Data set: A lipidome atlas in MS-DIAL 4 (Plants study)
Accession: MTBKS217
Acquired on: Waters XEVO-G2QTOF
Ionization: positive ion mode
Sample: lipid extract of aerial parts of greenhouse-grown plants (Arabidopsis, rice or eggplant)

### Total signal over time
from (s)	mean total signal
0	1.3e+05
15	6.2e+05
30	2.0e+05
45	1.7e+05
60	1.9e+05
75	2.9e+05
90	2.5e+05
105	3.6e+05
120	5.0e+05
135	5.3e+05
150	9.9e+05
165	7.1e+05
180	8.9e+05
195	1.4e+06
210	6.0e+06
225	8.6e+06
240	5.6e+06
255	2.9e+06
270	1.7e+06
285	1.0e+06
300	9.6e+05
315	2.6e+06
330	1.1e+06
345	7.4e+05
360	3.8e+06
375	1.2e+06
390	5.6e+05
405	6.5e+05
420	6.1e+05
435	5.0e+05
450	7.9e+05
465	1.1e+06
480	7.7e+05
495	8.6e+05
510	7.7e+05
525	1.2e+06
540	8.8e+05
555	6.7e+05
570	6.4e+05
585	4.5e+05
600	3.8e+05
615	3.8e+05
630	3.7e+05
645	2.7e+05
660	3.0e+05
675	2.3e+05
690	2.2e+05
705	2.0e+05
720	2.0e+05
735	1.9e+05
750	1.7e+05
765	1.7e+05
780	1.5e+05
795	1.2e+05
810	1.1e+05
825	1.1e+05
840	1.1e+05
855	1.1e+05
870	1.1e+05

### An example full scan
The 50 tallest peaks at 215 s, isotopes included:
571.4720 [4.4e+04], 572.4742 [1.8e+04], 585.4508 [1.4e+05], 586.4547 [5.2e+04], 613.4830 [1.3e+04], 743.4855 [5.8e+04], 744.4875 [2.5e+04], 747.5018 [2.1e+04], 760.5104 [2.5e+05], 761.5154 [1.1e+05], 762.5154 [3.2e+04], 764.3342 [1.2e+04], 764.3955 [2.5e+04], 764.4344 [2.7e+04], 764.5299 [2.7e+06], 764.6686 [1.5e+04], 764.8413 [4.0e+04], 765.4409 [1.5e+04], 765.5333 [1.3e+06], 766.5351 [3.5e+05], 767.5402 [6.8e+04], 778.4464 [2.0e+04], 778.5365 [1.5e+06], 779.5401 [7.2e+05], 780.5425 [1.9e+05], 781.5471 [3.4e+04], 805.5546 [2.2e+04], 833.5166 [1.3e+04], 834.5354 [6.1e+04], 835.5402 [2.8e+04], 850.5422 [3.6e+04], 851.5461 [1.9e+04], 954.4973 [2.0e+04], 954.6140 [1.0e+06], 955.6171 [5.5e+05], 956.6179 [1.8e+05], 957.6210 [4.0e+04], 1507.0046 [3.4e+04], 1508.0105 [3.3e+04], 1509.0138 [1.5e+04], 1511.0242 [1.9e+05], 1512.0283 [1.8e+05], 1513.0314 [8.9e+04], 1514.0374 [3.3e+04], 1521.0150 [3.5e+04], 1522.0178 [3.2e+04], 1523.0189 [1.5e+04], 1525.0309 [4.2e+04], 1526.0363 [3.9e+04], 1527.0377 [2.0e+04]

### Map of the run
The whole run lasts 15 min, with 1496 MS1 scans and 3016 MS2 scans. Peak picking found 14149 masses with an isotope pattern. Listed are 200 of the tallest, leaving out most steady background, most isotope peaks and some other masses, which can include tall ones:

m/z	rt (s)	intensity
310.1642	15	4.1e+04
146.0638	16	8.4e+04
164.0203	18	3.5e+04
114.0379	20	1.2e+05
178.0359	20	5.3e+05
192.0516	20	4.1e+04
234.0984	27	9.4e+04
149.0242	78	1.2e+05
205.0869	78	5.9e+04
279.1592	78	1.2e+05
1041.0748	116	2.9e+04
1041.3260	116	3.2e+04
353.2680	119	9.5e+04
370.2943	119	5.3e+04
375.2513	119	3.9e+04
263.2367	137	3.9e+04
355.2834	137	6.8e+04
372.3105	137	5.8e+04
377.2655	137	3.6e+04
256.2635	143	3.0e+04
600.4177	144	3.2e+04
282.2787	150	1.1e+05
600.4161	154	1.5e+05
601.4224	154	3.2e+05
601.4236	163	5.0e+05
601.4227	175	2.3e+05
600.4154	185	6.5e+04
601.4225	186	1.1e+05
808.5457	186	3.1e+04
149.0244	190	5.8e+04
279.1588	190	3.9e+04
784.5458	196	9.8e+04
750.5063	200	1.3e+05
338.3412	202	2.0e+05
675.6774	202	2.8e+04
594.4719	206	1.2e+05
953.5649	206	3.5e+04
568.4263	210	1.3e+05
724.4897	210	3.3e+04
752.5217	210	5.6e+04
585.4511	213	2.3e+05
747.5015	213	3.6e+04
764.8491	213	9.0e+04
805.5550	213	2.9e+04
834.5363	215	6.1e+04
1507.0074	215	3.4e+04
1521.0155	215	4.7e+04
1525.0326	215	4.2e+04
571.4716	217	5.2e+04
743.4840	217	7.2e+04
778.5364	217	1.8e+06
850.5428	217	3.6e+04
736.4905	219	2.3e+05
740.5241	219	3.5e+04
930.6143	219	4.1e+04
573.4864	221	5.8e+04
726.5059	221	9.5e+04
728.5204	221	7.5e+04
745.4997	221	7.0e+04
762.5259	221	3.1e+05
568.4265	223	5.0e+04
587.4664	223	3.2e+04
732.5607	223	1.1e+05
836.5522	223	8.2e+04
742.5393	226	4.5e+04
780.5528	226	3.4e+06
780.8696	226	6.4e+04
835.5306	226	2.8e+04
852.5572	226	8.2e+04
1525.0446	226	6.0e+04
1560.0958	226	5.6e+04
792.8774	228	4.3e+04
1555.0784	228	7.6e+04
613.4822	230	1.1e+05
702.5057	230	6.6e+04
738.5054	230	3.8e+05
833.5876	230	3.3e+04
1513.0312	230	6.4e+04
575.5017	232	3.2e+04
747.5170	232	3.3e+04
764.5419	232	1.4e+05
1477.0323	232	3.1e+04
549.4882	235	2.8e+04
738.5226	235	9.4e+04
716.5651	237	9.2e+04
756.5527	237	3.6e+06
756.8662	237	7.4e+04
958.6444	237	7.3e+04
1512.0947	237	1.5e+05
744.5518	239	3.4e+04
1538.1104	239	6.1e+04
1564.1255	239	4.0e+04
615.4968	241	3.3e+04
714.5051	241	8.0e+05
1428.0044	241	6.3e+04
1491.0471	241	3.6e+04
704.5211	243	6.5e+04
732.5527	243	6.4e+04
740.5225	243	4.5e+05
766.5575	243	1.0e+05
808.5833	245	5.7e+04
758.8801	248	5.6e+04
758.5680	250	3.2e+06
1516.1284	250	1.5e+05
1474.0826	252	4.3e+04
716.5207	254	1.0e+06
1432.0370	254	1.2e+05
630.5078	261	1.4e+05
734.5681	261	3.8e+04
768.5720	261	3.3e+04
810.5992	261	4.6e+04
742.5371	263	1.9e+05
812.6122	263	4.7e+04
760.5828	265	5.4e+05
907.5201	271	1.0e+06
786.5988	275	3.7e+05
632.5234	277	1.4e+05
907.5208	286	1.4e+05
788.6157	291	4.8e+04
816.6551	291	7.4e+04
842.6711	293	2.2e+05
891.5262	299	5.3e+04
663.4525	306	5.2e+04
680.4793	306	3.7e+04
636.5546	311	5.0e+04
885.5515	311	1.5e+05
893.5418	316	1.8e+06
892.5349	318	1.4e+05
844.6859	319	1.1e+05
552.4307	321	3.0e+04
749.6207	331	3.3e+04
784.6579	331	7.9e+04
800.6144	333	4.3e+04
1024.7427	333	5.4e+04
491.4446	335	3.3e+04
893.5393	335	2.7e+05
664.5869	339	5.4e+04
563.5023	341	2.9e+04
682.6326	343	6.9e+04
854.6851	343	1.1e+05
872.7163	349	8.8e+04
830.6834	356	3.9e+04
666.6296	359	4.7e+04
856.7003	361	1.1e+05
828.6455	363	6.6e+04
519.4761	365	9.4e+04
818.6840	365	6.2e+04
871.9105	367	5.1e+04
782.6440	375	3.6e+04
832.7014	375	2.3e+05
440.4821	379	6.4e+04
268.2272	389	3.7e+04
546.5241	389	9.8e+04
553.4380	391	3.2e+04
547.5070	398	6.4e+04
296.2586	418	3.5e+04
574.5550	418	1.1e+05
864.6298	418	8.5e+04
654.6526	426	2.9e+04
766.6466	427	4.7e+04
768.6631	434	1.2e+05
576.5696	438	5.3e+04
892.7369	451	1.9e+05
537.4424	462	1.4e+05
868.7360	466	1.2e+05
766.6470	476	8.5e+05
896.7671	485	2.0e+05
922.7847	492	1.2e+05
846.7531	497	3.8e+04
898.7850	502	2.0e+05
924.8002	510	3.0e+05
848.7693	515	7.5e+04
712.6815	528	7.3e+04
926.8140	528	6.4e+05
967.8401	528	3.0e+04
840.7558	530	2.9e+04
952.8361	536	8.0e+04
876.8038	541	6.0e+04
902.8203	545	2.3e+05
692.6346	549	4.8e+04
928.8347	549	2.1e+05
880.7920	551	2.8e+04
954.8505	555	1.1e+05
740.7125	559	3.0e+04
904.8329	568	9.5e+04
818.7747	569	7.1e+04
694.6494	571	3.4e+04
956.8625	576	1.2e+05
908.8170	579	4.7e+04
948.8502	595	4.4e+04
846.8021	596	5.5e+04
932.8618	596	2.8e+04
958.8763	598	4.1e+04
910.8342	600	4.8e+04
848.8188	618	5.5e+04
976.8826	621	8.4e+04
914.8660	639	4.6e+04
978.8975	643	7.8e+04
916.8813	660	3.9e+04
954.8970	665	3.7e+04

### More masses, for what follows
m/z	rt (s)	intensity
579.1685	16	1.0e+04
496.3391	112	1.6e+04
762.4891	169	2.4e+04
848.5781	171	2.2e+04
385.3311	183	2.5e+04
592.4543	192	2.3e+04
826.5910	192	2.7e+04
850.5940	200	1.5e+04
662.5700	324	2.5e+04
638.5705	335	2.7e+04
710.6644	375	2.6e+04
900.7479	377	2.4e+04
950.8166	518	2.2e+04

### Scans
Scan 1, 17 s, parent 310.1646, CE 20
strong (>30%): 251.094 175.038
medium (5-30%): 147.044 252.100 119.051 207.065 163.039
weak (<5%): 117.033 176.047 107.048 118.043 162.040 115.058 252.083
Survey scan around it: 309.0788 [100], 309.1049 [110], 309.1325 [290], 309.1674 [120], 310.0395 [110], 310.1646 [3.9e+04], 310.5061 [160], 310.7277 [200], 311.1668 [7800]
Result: Best structure, with high confidence: Sinapine, COc1cc(C=CC(=O)OCC[N+](C)(C)C)cc(OC)c1O (C16H24NO5, [M]+). Class: Cinnamic acids and derivatives.
Peak assignments: 252.100 C13H16O5+•; 251.094 C13H15O5+ (piece *CCOC(=O)C=Cc1cc(OC)c(O)c(OC)c1); 207.065 C11H11O4+ (piece *C(=O)C=Cc1cc(OC)c(O)c(OC)c1); 163.039 C9H7O3+ caffeoyl acylium; 147.044 C9H7O2+ coumaroyl acylium; 119.051 C8H7O+; 117.033 C8H5O+
Chance of each structure for C16H24NO5 [M]+: Sinapine, COc1cc(C=CC(=O)OCC[N+](C)(C)C)cc(OC)c1O, p=0.95; not listed, p=0.05

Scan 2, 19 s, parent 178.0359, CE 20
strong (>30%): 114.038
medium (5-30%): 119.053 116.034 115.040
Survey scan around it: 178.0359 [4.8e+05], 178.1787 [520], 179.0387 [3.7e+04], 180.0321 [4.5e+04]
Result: Level 2: sulforaphane | C6H11NOS2 | [M+H]+ | [O-][S+](C)CCCCN=C=S.
Peak assignments: 119.053 C5H11OS+ (piece *CCCC[S+](C)[O-]); 114.038 C5H8NS+ (piece *CCCCN=C=S)

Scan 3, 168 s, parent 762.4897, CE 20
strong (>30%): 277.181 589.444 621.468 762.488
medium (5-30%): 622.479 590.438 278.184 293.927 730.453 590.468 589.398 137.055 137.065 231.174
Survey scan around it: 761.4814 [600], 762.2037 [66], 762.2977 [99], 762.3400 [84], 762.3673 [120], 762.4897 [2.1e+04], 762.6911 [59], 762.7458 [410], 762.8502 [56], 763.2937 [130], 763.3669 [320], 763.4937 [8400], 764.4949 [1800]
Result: Tentatively the lipid PE 34:3;O3 (C39H72NO11P, [M+H]+).
Peak assignments: 762.488 C39H73NO11P+ (precursor); 622.479 C33H69NO7P+; 621.468 C37H66O5P+; 590.468 C32H64NO8+; 589.444 C36H62O4P+; 277.181 C17H25O3+; 231.174 C16H23O+

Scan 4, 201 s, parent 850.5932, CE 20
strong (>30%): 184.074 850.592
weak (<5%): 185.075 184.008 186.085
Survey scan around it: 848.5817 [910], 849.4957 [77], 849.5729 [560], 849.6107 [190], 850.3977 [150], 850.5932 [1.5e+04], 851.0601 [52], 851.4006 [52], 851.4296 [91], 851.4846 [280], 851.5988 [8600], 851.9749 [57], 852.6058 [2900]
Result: Likely the lipid PC 40:6;O (C48H84NO9P, [M+H]+).
Peak assignments: 850.592 C48H85NO9P+ (precursor); 184.074 C5H15NO4P+

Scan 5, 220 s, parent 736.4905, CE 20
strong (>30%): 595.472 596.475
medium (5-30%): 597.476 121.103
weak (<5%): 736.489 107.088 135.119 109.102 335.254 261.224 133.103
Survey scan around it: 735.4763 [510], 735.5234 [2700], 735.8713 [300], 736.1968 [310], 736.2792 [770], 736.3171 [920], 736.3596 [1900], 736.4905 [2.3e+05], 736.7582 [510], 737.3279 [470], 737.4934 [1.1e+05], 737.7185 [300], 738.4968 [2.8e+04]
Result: PE 36:6, C41H70NO8P, [M+H]+; phosphatidylethanolamine by its class-specific fragments.

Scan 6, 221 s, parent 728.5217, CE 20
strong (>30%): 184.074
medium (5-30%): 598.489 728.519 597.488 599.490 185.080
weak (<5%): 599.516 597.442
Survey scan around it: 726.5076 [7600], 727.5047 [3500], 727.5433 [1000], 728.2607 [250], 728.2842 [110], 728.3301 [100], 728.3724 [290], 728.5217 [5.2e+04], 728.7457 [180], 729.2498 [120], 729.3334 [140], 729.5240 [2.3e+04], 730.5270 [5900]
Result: PC 32:3, C40H74NO8P, [M+H]+; phosphatidylcholine by its class-specific fragments.
Peak assignments: 728.519 C40H75NO8P+ (precursor); 185.080 C9H13O4+; 184.074 C5H15NO4P+

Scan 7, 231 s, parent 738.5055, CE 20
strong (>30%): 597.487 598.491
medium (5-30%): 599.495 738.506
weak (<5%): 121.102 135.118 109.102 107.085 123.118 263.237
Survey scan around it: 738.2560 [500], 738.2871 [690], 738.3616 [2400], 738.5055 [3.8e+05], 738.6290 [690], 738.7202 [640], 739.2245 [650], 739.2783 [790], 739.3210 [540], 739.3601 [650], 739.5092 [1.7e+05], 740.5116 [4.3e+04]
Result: Lipid: PE 36:5 (C41H72NO8P, [M+H]+).

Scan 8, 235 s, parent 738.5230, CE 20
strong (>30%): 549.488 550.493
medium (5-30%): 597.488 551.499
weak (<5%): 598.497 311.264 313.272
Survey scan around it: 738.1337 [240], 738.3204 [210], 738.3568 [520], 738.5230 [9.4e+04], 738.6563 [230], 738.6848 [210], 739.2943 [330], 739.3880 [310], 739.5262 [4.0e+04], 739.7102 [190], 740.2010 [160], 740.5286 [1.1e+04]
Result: Level 3: PG 32:1 | C38H73O10P | [M+NH4]+. Sum composition; the individual chains are not resolved.
Peak assignments: 598.497 C35H69NO4P+; 597.488 C32H70O7P+; 549.488 C35H65O4+

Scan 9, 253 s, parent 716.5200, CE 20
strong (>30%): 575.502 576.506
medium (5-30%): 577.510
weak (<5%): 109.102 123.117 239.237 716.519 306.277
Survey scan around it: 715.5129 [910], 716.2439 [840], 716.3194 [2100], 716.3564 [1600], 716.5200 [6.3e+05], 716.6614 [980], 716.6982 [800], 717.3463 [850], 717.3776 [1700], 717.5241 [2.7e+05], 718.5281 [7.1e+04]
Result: Lipid: PE 34:2 (C39H74NO8P, [M+H]+).

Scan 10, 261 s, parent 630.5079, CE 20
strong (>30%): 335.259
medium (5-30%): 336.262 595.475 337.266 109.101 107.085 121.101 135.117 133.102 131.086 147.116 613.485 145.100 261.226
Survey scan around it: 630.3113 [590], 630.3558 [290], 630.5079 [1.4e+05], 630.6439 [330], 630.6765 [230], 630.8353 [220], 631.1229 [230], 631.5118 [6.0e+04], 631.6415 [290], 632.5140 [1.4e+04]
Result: Lipid: DG 18:3_18:3 (C39H64O5, [M+NH4]+).
Peak assignments: 613.485 C39H65O5+; 595.475 C39H63O4+; 335.259 C21H35O3+; 133.102 C10H13+; 131.086 C10H11+; 109.101 C8H13+; 107.085 C8H11+

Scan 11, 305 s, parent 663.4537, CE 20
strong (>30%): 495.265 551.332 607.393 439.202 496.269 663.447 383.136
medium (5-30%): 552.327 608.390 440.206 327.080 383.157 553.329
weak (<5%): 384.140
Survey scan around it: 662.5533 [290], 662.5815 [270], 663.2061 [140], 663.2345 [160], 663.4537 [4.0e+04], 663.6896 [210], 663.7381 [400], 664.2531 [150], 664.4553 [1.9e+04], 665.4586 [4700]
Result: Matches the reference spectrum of Tris(2,4-di-tert-butylphenyl)phosphate. Formula C42H63O4P, ion [M+H]+, structure CC(C)(C)c1ccc(OP(=O)(Oc2ccc(C(C)(C)C)cc2C(C)(C)C)Oc2ccc(C(C)(C)C)cc2C(C)(C)C)c(C(C)(C)C)c1.
Peak assignments: 607.393 C38H56O4P+; 551.332 C34H48O4P+; 495.265 C30H40O4P+

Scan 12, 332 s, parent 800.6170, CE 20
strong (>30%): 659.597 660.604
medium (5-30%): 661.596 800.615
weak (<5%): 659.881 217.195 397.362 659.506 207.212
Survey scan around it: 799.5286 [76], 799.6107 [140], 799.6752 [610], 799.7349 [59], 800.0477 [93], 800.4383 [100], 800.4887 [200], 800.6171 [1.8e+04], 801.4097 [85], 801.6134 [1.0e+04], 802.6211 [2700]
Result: Level 3: PE 40:2 | C45H86NO8P | [M+H]+.
Peak assignments: 800.615 C45H87NO8P+ (precursor); 660.604 C39H83NO4P+; 659.597 C43H79O4+

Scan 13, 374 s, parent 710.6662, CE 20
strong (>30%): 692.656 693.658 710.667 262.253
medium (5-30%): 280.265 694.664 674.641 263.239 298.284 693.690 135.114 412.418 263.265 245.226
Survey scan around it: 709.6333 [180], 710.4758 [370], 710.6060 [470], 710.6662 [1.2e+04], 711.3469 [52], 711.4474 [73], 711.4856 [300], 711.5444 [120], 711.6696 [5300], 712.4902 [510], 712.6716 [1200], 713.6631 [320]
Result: Tentatively the lipid Cer 44:1;O4 (C44H87NO5, [M+H]+). A better scan would help confirm this.
Peak assignments: 710.667 C44H88NO5+ (precursor); 692.656 C44H86NO4+; 412.418 C26H54NO2+; 280.265 C18H34NO+; 263.239 C18H31O+; 262.253 C18H32N+; 245.226 C18H29+

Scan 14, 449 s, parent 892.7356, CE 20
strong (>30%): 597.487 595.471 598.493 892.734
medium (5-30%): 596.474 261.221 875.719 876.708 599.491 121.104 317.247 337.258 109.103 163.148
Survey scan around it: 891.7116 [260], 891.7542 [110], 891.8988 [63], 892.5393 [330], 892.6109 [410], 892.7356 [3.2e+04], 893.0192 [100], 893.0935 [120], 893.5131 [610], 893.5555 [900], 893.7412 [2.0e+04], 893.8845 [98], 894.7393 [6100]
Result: [M+NH4]+ of TG 54:8, C57H94O6 (rule-based lipid annotation).
Peak assignments: 892.734 C57H98NO6+ (precursor); 876.708 C56H94NO6+; 875.719 C57H95O6+; 597.487 C39H65O4+; 595.471 C39H63O4+; 337.258 C17H37O6+; 317.247 C21H33O2+; 261.221 C18H29O+

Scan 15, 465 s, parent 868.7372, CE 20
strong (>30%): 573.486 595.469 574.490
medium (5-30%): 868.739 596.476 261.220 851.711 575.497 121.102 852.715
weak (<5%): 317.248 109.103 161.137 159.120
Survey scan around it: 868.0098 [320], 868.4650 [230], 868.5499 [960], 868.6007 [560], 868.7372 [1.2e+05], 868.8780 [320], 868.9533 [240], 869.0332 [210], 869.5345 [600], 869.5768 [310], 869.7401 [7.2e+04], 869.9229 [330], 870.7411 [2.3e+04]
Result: Level 3: TG 52:6 | C55H94O6 | [M+NH4]+.
Peak assignments: 868.739 C55H98NO6+ (precursor); 851.711 C55H95O6+; 575.497 C36H65NO4+•; 317.248 C21H33O2+

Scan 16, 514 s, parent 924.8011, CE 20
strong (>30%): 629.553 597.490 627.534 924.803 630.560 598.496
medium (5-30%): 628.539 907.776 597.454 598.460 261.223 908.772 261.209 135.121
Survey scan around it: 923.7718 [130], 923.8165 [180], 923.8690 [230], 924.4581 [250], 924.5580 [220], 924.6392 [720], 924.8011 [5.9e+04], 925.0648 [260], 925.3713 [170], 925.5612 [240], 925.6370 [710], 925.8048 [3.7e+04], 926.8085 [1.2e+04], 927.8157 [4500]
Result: Lipid: TG 56:6 (C59H102O6, [M+NH4]+).
Peak assignments: 924.803 C59H106NO6+ (precursor); 908.772 C58H102NO6+; 907.776 C59H103O6+; 630.560 C41H74O4+•; 629.553 C41H73O4+; 627.534 C41H71O4+; 598.496 C39H66O4+•; 598.460 C38H62O5+•; 597.490 C39H65O4+; 597.454 C38H61O5+; 261.223 C18H29O+

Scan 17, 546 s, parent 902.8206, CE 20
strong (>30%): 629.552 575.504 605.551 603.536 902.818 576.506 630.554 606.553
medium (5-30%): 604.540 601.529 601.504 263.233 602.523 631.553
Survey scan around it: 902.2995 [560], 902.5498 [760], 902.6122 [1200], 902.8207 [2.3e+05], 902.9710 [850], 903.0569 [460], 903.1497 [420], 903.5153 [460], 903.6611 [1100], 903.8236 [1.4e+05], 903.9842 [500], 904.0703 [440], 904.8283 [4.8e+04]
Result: [M+NH4]+ of TG 54:3, C57H104O6 (rule-based lipid annotation).
Peak assignments: 902.818 C57H108NO6+ (precursor); 629.552 C41H73O4+; 605.551 C39H73O4+; 603.536 C39H71O4+; 575.504 C37H67O4+

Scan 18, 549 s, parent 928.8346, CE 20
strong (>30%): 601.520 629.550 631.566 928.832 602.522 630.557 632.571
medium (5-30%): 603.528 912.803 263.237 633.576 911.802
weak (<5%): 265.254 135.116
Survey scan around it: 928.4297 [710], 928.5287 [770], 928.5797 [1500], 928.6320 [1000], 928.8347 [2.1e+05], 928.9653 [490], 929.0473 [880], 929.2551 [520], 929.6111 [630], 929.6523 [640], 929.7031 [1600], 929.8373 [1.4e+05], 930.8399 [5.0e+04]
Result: [M+NH4]+ of TG 56:4, C59H106O6 (rule-based lipid annotation).
Peak assignments: 928.832 C59H110NO6+ (precursor); 912.803 C58H106NO6+; 631.566 C41H75O4+; 630.557 C41H74O4+•; 629.550 C41H73O4+; 601.520 C39H69O4+; 265.254 C18H33O+; 263.237 C18H31O+

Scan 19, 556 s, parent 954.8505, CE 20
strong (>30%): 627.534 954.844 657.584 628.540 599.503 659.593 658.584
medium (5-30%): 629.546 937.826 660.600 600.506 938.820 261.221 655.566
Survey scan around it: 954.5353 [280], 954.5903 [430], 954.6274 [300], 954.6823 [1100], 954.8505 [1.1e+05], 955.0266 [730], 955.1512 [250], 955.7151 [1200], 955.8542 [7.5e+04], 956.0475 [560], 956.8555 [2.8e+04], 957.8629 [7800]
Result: Lipid: TG 58:5 (C61H108O6, [M+NH4]+).
Peak assignments: 954.844 C61H112NO6+ (precursor); 938.820 C60H108NO6+; 937.826 C61H109O6+; 660.600 C42H78NO4+; 657.584 C43H77O4+; 655.566 C43H75O4+; 627.534 C41H71O4+; 599.503 C39H67O4+; 261.221 C18H29O+

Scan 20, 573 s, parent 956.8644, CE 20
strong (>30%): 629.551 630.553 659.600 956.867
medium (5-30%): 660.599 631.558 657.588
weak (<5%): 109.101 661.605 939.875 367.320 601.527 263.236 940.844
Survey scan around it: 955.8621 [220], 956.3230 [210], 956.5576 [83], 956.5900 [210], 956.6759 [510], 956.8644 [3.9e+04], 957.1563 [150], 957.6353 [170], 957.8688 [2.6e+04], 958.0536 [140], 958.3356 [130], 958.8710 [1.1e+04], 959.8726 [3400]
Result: Level 3: TG 58:4 | C61H110O6 | [M+NH4]+.
Peak assignments: 956.867 C61H114NO6+ (precursor); 660.599 C42H78NO4+; 659.600 C43H79O4+; 657.588 C43H77O4+; 629.551 C41H73O4+

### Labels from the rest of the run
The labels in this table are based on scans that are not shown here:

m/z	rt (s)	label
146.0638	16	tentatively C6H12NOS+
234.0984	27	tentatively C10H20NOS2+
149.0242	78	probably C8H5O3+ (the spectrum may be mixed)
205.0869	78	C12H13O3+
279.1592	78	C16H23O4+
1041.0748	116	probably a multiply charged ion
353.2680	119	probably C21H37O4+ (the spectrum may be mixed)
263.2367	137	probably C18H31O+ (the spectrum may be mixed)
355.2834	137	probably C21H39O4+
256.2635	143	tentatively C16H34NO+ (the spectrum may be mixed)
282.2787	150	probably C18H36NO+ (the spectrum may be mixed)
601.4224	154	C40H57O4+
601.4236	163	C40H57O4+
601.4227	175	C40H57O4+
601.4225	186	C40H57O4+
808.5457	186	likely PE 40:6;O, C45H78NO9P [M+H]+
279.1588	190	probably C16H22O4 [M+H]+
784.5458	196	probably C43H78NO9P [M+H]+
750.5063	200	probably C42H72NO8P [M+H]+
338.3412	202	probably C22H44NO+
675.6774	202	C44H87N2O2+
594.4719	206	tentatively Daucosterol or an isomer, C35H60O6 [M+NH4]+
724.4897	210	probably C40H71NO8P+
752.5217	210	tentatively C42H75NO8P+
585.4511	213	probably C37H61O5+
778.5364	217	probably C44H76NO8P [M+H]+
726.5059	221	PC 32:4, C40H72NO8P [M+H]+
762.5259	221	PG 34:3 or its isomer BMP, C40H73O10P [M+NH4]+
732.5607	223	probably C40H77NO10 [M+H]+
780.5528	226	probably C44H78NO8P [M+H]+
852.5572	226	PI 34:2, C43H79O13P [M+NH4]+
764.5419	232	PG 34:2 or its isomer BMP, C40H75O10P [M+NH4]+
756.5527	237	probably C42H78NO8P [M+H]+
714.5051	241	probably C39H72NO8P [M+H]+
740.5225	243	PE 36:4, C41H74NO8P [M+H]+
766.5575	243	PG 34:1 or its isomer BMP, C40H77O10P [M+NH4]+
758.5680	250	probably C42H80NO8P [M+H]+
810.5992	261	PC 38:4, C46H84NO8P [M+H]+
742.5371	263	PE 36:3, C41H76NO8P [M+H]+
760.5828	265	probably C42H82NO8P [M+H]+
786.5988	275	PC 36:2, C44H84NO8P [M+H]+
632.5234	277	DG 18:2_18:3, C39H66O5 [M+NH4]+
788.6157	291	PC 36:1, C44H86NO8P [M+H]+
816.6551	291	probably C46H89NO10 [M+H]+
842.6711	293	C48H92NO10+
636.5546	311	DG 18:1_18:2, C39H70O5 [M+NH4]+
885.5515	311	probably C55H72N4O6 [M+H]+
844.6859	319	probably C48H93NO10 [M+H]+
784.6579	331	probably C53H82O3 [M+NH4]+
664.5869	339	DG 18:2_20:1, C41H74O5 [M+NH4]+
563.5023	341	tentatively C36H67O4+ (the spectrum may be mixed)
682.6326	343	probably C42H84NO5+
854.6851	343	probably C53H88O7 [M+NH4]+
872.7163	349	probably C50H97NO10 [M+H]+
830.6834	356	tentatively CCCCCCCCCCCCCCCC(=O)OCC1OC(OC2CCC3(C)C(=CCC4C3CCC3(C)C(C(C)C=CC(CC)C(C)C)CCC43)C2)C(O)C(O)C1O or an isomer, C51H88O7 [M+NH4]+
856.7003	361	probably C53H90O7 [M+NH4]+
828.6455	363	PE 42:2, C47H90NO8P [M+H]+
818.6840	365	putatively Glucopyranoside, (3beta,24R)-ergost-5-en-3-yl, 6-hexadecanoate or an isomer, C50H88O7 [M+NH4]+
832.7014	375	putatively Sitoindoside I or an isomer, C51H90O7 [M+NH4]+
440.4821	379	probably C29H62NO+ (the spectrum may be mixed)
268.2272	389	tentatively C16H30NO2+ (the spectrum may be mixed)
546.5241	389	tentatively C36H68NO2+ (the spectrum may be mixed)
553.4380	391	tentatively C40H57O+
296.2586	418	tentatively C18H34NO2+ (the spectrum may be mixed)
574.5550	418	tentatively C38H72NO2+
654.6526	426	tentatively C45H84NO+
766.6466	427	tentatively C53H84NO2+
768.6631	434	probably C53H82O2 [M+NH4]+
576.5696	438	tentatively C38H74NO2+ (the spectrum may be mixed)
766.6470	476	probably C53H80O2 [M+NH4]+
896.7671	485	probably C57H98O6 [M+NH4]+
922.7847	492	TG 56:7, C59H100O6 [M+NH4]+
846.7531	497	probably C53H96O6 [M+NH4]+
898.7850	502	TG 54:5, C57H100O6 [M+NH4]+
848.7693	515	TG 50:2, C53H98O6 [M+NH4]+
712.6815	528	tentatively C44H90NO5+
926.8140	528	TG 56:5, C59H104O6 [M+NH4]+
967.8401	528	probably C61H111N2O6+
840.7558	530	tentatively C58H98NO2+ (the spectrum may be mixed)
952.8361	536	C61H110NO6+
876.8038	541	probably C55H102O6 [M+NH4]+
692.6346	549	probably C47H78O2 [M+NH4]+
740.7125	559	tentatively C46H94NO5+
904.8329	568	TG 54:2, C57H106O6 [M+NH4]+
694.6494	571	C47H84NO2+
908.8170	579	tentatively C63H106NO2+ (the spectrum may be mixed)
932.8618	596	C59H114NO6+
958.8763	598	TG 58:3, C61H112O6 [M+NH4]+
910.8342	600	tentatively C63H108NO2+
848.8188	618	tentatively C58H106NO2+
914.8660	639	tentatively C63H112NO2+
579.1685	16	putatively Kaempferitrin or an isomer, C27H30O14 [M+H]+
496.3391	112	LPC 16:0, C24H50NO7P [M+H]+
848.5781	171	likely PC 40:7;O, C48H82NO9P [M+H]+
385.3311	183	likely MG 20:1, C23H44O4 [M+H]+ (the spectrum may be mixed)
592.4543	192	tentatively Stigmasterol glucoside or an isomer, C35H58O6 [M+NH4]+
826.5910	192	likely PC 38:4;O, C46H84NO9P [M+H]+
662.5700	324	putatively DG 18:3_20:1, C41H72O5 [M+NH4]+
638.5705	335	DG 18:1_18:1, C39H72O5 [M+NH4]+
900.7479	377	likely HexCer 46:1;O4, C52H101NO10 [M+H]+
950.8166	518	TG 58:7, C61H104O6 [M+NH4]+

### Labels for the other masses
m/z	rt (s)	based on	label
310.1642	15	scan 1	Sinapine, C16H24NO5 [M]+
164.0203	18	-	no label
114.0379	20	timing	probably an in-source fragment of the molecule that gives 178.0359 (putatively sulforaphane)
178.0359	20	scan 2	putatively sulforaphane, C6H11NOS2 [M+H]+
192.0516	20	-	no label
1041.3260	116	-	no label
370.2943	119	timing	probably [M+NH4]+ of the molecule that gives 353.2680 (C21H36O4)
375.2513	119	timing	probably [M+Na]+ of the molecule that gives 353.2680 (C21H36O4)
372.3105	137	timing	probably [M+NH4]+ of the molecule that gives 355.2834 (C21H38O4)
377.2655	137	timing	probably [M+Na]+ of the molecule that gives 355.2834 (C21H38O4)
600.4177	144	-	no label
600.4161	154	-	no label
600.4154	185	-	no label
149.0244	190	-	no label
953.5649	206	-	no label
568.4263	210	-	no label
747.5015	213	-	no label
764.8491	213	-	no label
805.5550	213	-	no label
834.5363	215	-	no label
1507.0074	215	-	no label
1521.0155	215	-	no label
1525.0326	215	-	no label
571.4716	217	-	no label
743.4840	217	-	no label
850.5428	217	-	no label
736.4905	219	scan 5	PE 36:6, C41H70NO8P [M+H]+
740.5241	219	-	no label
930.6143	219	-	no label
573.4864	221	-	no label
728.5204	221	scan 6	PC 32:3, C40H74NO8P [M+H]+
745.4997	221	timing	probably [M+H]+ of the molecule that gives 762.5259 (PG 34:3 or its isomer BMP)
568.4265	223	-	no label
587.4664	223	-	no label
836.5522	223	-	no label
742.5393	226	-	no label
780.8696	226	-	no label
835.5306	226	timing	probably [M+H]+ of the molecule that gives 852.5572 (PI 34:2)
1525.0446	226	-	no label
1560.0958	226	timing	probably [2M+H]+ of the molecule that gives 780.5528 (C44H78NO8P)
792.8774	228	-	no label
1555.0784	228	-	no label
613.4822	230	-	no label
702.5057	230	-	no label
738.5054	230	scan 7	PE 36:5, C41H72NO8P [M+H]+
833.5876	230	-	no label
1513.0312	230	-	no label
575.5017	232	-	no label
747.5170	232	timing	probably [M+H]+ of the molecule that gives 764.5419 (PG 34:2 or its isomer BMP)
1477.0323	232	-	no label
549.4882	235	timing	probably an in-source fragment of the molecule that gives 738.5226 (PG 32:1 or its isomer BMP)
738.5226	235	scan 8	PG 32:1 or its isomer BMP, C38H73O10P [M+NH4]+
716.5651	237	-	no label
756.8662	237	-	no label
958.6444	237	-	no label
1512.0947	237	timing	probably [2M+H]+ of the molecule that gives 756.5527 (C42H78NO8P)
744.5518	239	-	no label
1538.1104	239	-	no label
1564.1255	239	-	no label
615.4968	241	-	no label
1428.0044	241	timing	probably [2M+H]+ of the molecule that gives 714.5051 (C39H72NO8P)
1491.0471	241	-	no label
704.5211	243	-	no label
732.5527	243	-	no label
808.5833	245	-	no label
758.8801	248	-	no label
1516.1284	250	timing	probably [2M+H]+ of the molecule that gives 758.5680 (C42H80NO8P)
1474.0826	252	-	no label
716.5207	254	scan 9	PE 34:2, C39H74NO8P [M+H]+
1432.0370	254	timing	probably [2M+H]+ of the molecule that gives 716.5207 (PE 34:2)
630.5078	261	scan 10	DG 18:3_18:3, C39H64O5 [M+NH4]+
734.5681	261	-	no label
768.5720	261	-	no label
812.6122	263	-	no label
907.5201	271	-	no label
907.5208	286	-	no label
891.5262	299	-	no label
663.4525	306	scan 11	putatively Tris(2,4-di-tert-butylphenyl)phosphate, C42H63O4P [M+H]+, usually a lab contaminant
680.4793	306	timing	probably [M+NH4]+ of the molecule that gives 663.4525 (putatively Tris(2,4-di-tert-butylphenyl)phosphate), usually a lab contaminant
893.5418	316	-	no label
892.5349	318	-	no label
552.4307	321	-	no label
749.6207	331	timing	probably [M+H-H2O]+ of the molecule that gives 784.6579 (C53H82O3)
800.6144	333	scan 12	PE 40:2, C45H86NO8P [M+H]+
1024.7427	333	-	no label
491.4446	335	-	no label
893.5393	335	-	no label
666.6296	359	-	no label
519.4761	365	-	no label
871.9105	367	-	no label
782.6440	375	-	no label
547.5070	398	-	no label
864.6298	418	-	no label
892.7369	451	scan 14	TG 54:8, C57H94O6 [M+NH4]+
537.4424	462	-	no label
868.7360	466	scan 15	TG 52:6, C55H94O6 [M+NH4]+
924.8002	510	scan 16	TG 56:6, C59H102O6 [M+NH4]+
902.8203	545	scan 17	TG 54:3, C57H104O6 [M+NH4]+
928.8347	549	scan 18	TG 56:4, C59H106O6 [M+NH4]+
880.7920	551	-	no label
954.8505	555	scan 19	TG 58:5, C61H108O6 [M+NH4]+
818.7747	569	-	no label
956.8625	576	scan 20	TG 58:4, C61H110O6 [M+NH4]+
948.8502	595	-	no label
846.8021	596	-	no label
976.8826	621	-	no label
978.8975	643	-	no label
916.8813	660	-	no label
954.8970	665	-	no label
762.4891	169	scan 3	tentatively PE 34:3;O3, C39H72NO11P [M+H]+
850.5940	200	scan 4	likely PC 40:6;O, C48H84NO9P [M+H]+
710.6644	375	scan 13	tentatively Cer 44:1;O4, C44H87NO5 [M+H]+

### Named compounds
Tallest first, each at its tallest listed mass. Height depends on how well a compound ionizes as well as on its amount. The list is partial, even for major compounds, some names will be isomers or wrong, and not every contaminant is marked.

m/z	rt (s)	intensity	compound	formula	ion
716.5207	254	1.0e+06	PE 34:2	C39H74NO8P	[M+H]+
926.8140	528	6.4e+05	TG 56:5	C59H104O6	[M+NH4]+
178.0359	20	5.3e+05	putatively sulforaphane	C6H11NOS2	[M+H]+
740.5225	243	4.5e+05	PE 36:4	C41H74NO8P	[M+H]+
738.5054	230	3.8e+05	PE 36:5	C41H72NO8P	[M+H]+
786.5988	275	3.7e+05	PC 36:2	C44H84NO8P	[M+H]+
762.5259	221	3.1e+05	PG 34:3 or its isomer BMP	C40H73O10P	[M+NH4]+
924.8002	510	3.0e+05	TG 56:6	C59H102O6	[M+NH4]+
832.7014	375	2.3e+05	putatively Sitoindoside I or an isomer	C51H90O7	[M+NH4]+
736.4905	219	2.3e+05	PE 36:6	C41H70NO8P	[M+H]+
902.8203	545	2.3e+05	TG 54:3	C57H104O6	[M+NH4]+
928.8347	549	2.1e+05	TG 56:4	C59H106O6	[M+NH4]+
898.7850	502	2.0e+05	TG 54:5	C57H100O6	[M+NH4]+
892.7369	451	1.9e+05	TG 54:8	C57H94O6	[M+NH4]+
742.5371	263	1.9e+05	PE 36:3	C41H76NO8P	[M+H]+
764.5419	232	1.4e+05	PG 34:2 or its isomer BMP	C40H75O10P	[M+NH4]+
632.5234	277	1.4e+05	DG 18:2_18:3	C39H66O5	[M+NH4]+
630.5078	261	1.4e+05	DG 18:3_18:3	C39H64O5	[M+NH4]+
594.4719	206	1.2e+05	tentatively Daucosterol or an isomer	C35H60O6	[M+NH4]+
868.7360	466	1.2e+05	TG 52:6	C55H94O6	[M+NH4]+
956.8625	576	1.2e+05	TG 58:4	C61H110O6	[M+NH4]+
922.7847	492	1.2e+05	TG 56:7	C59H100O6	[M+NH4]+
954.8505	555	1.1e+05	TG 58:5	C61H108O6	[M+NH4]+
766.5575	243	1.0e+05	PG 34:1 or its isomer BMP	C40H77O10P	[M+NH4]+
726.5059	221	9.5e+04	PC 32:4	C40H72NO8P	[M+H]+
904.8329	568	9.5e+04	TG 54:2	C57H106O6	[M+NH4]+
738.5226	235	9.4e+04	PG 32:1 or its isomer BMP	C38H73O10P	[M+NH4]+
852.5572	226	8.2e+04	PI 34:2	C43H79O13P	[M+NH4]+
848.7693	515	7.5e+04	TG 50:2	C53H98O6	[M+NH4]+
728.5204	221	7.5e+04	PC 32:3	C40H74NO8P	[M+H]+
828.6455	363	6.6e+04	PE 42:2	C47H90NO8P	[M+H]+
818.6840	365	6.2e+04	putatively Glucopyranoside, (3beta,24R)-ergost-5-en-3-yl, 6-hexadecanoate or an isomer	C50H88O7	[M+NH4]+
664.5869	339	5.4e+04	DG 18:2_20:1	C41H74O5	[M+NH4]+
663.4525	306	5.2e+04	putatively Tris(2,4-di-tert-butylphenyl)phosphate, usually a lab contaminant	C42H63O4P	[M+H]+
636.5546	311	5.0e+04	DG 18:1_18:2	C39H70O5	[M+NH4]+
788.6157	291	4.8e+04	PC 36:1	C44H86NO8P	[M+H]+
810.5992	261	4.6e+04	PC 38:4	C46H84NO8P	[M+H]+
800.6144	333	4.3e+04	PE 40:2	C45H86NO8P	[M+H]+
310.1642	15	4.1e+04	Sinapine	C16H24NO5	[M]+
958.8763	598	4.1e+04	TG 58:3	C61H112O6	[M+NH4]+
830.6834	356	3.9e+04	tentatively CCCCCCCCCCCCCCCC(=O)OCC1OC(OC2CCC3(C)C(=CCC4C3CCC3(C)C(C(C)C=CC(CC)C(C)C)CCC43)C2)C(O)C(O)C1O or an isomer	C51H88O7	[M+NH4]+
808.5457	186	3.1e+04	likely PE 40:6;O	C45H78NO9P	[M+H]+
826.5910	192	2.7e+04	likely PC 38:4;O	C46H84NO9P	[M+H]+
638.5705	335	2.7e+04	DG 18:1_18:1	C39H72O5	[M+NH4]+
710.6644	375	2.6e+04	tentatively Cer 44:1;O4	C44H87NO5	[M+H]+
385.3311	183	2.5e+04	likely MG 20:1 (the spectrum may be mixed)	C23H44O4	[M+H]+
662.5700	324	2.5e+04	putatively DG 18:3_20:1	C41H72O5	[M+NH4]+
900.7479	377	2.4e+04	likely HexCer 46:1;O4	C52H101NO10	[M+H]+
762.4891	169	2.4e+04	tentatively PE 34:3;O3	C39H72NO11P	[M+H]+
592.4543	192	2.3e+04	tentatively Stigmasterol glucoside or an isomer	C35H58O6	[M+NH4]+
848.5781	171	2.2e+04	likely PC 40:7;O	C48H82NO9P	[M+H]+
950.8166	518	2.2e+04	TG 58:7	C61H104O6	[M+NH4]+
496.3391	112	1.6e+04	LPC 16:0	C24H50NO7P	[M+H]+
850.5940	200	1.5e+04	likely PC 40:6;O	C48H84NO9P	[M+H]+
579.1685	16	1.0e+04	putatively Kaempferitrin or an isomer	C27H30O14	[M+H]+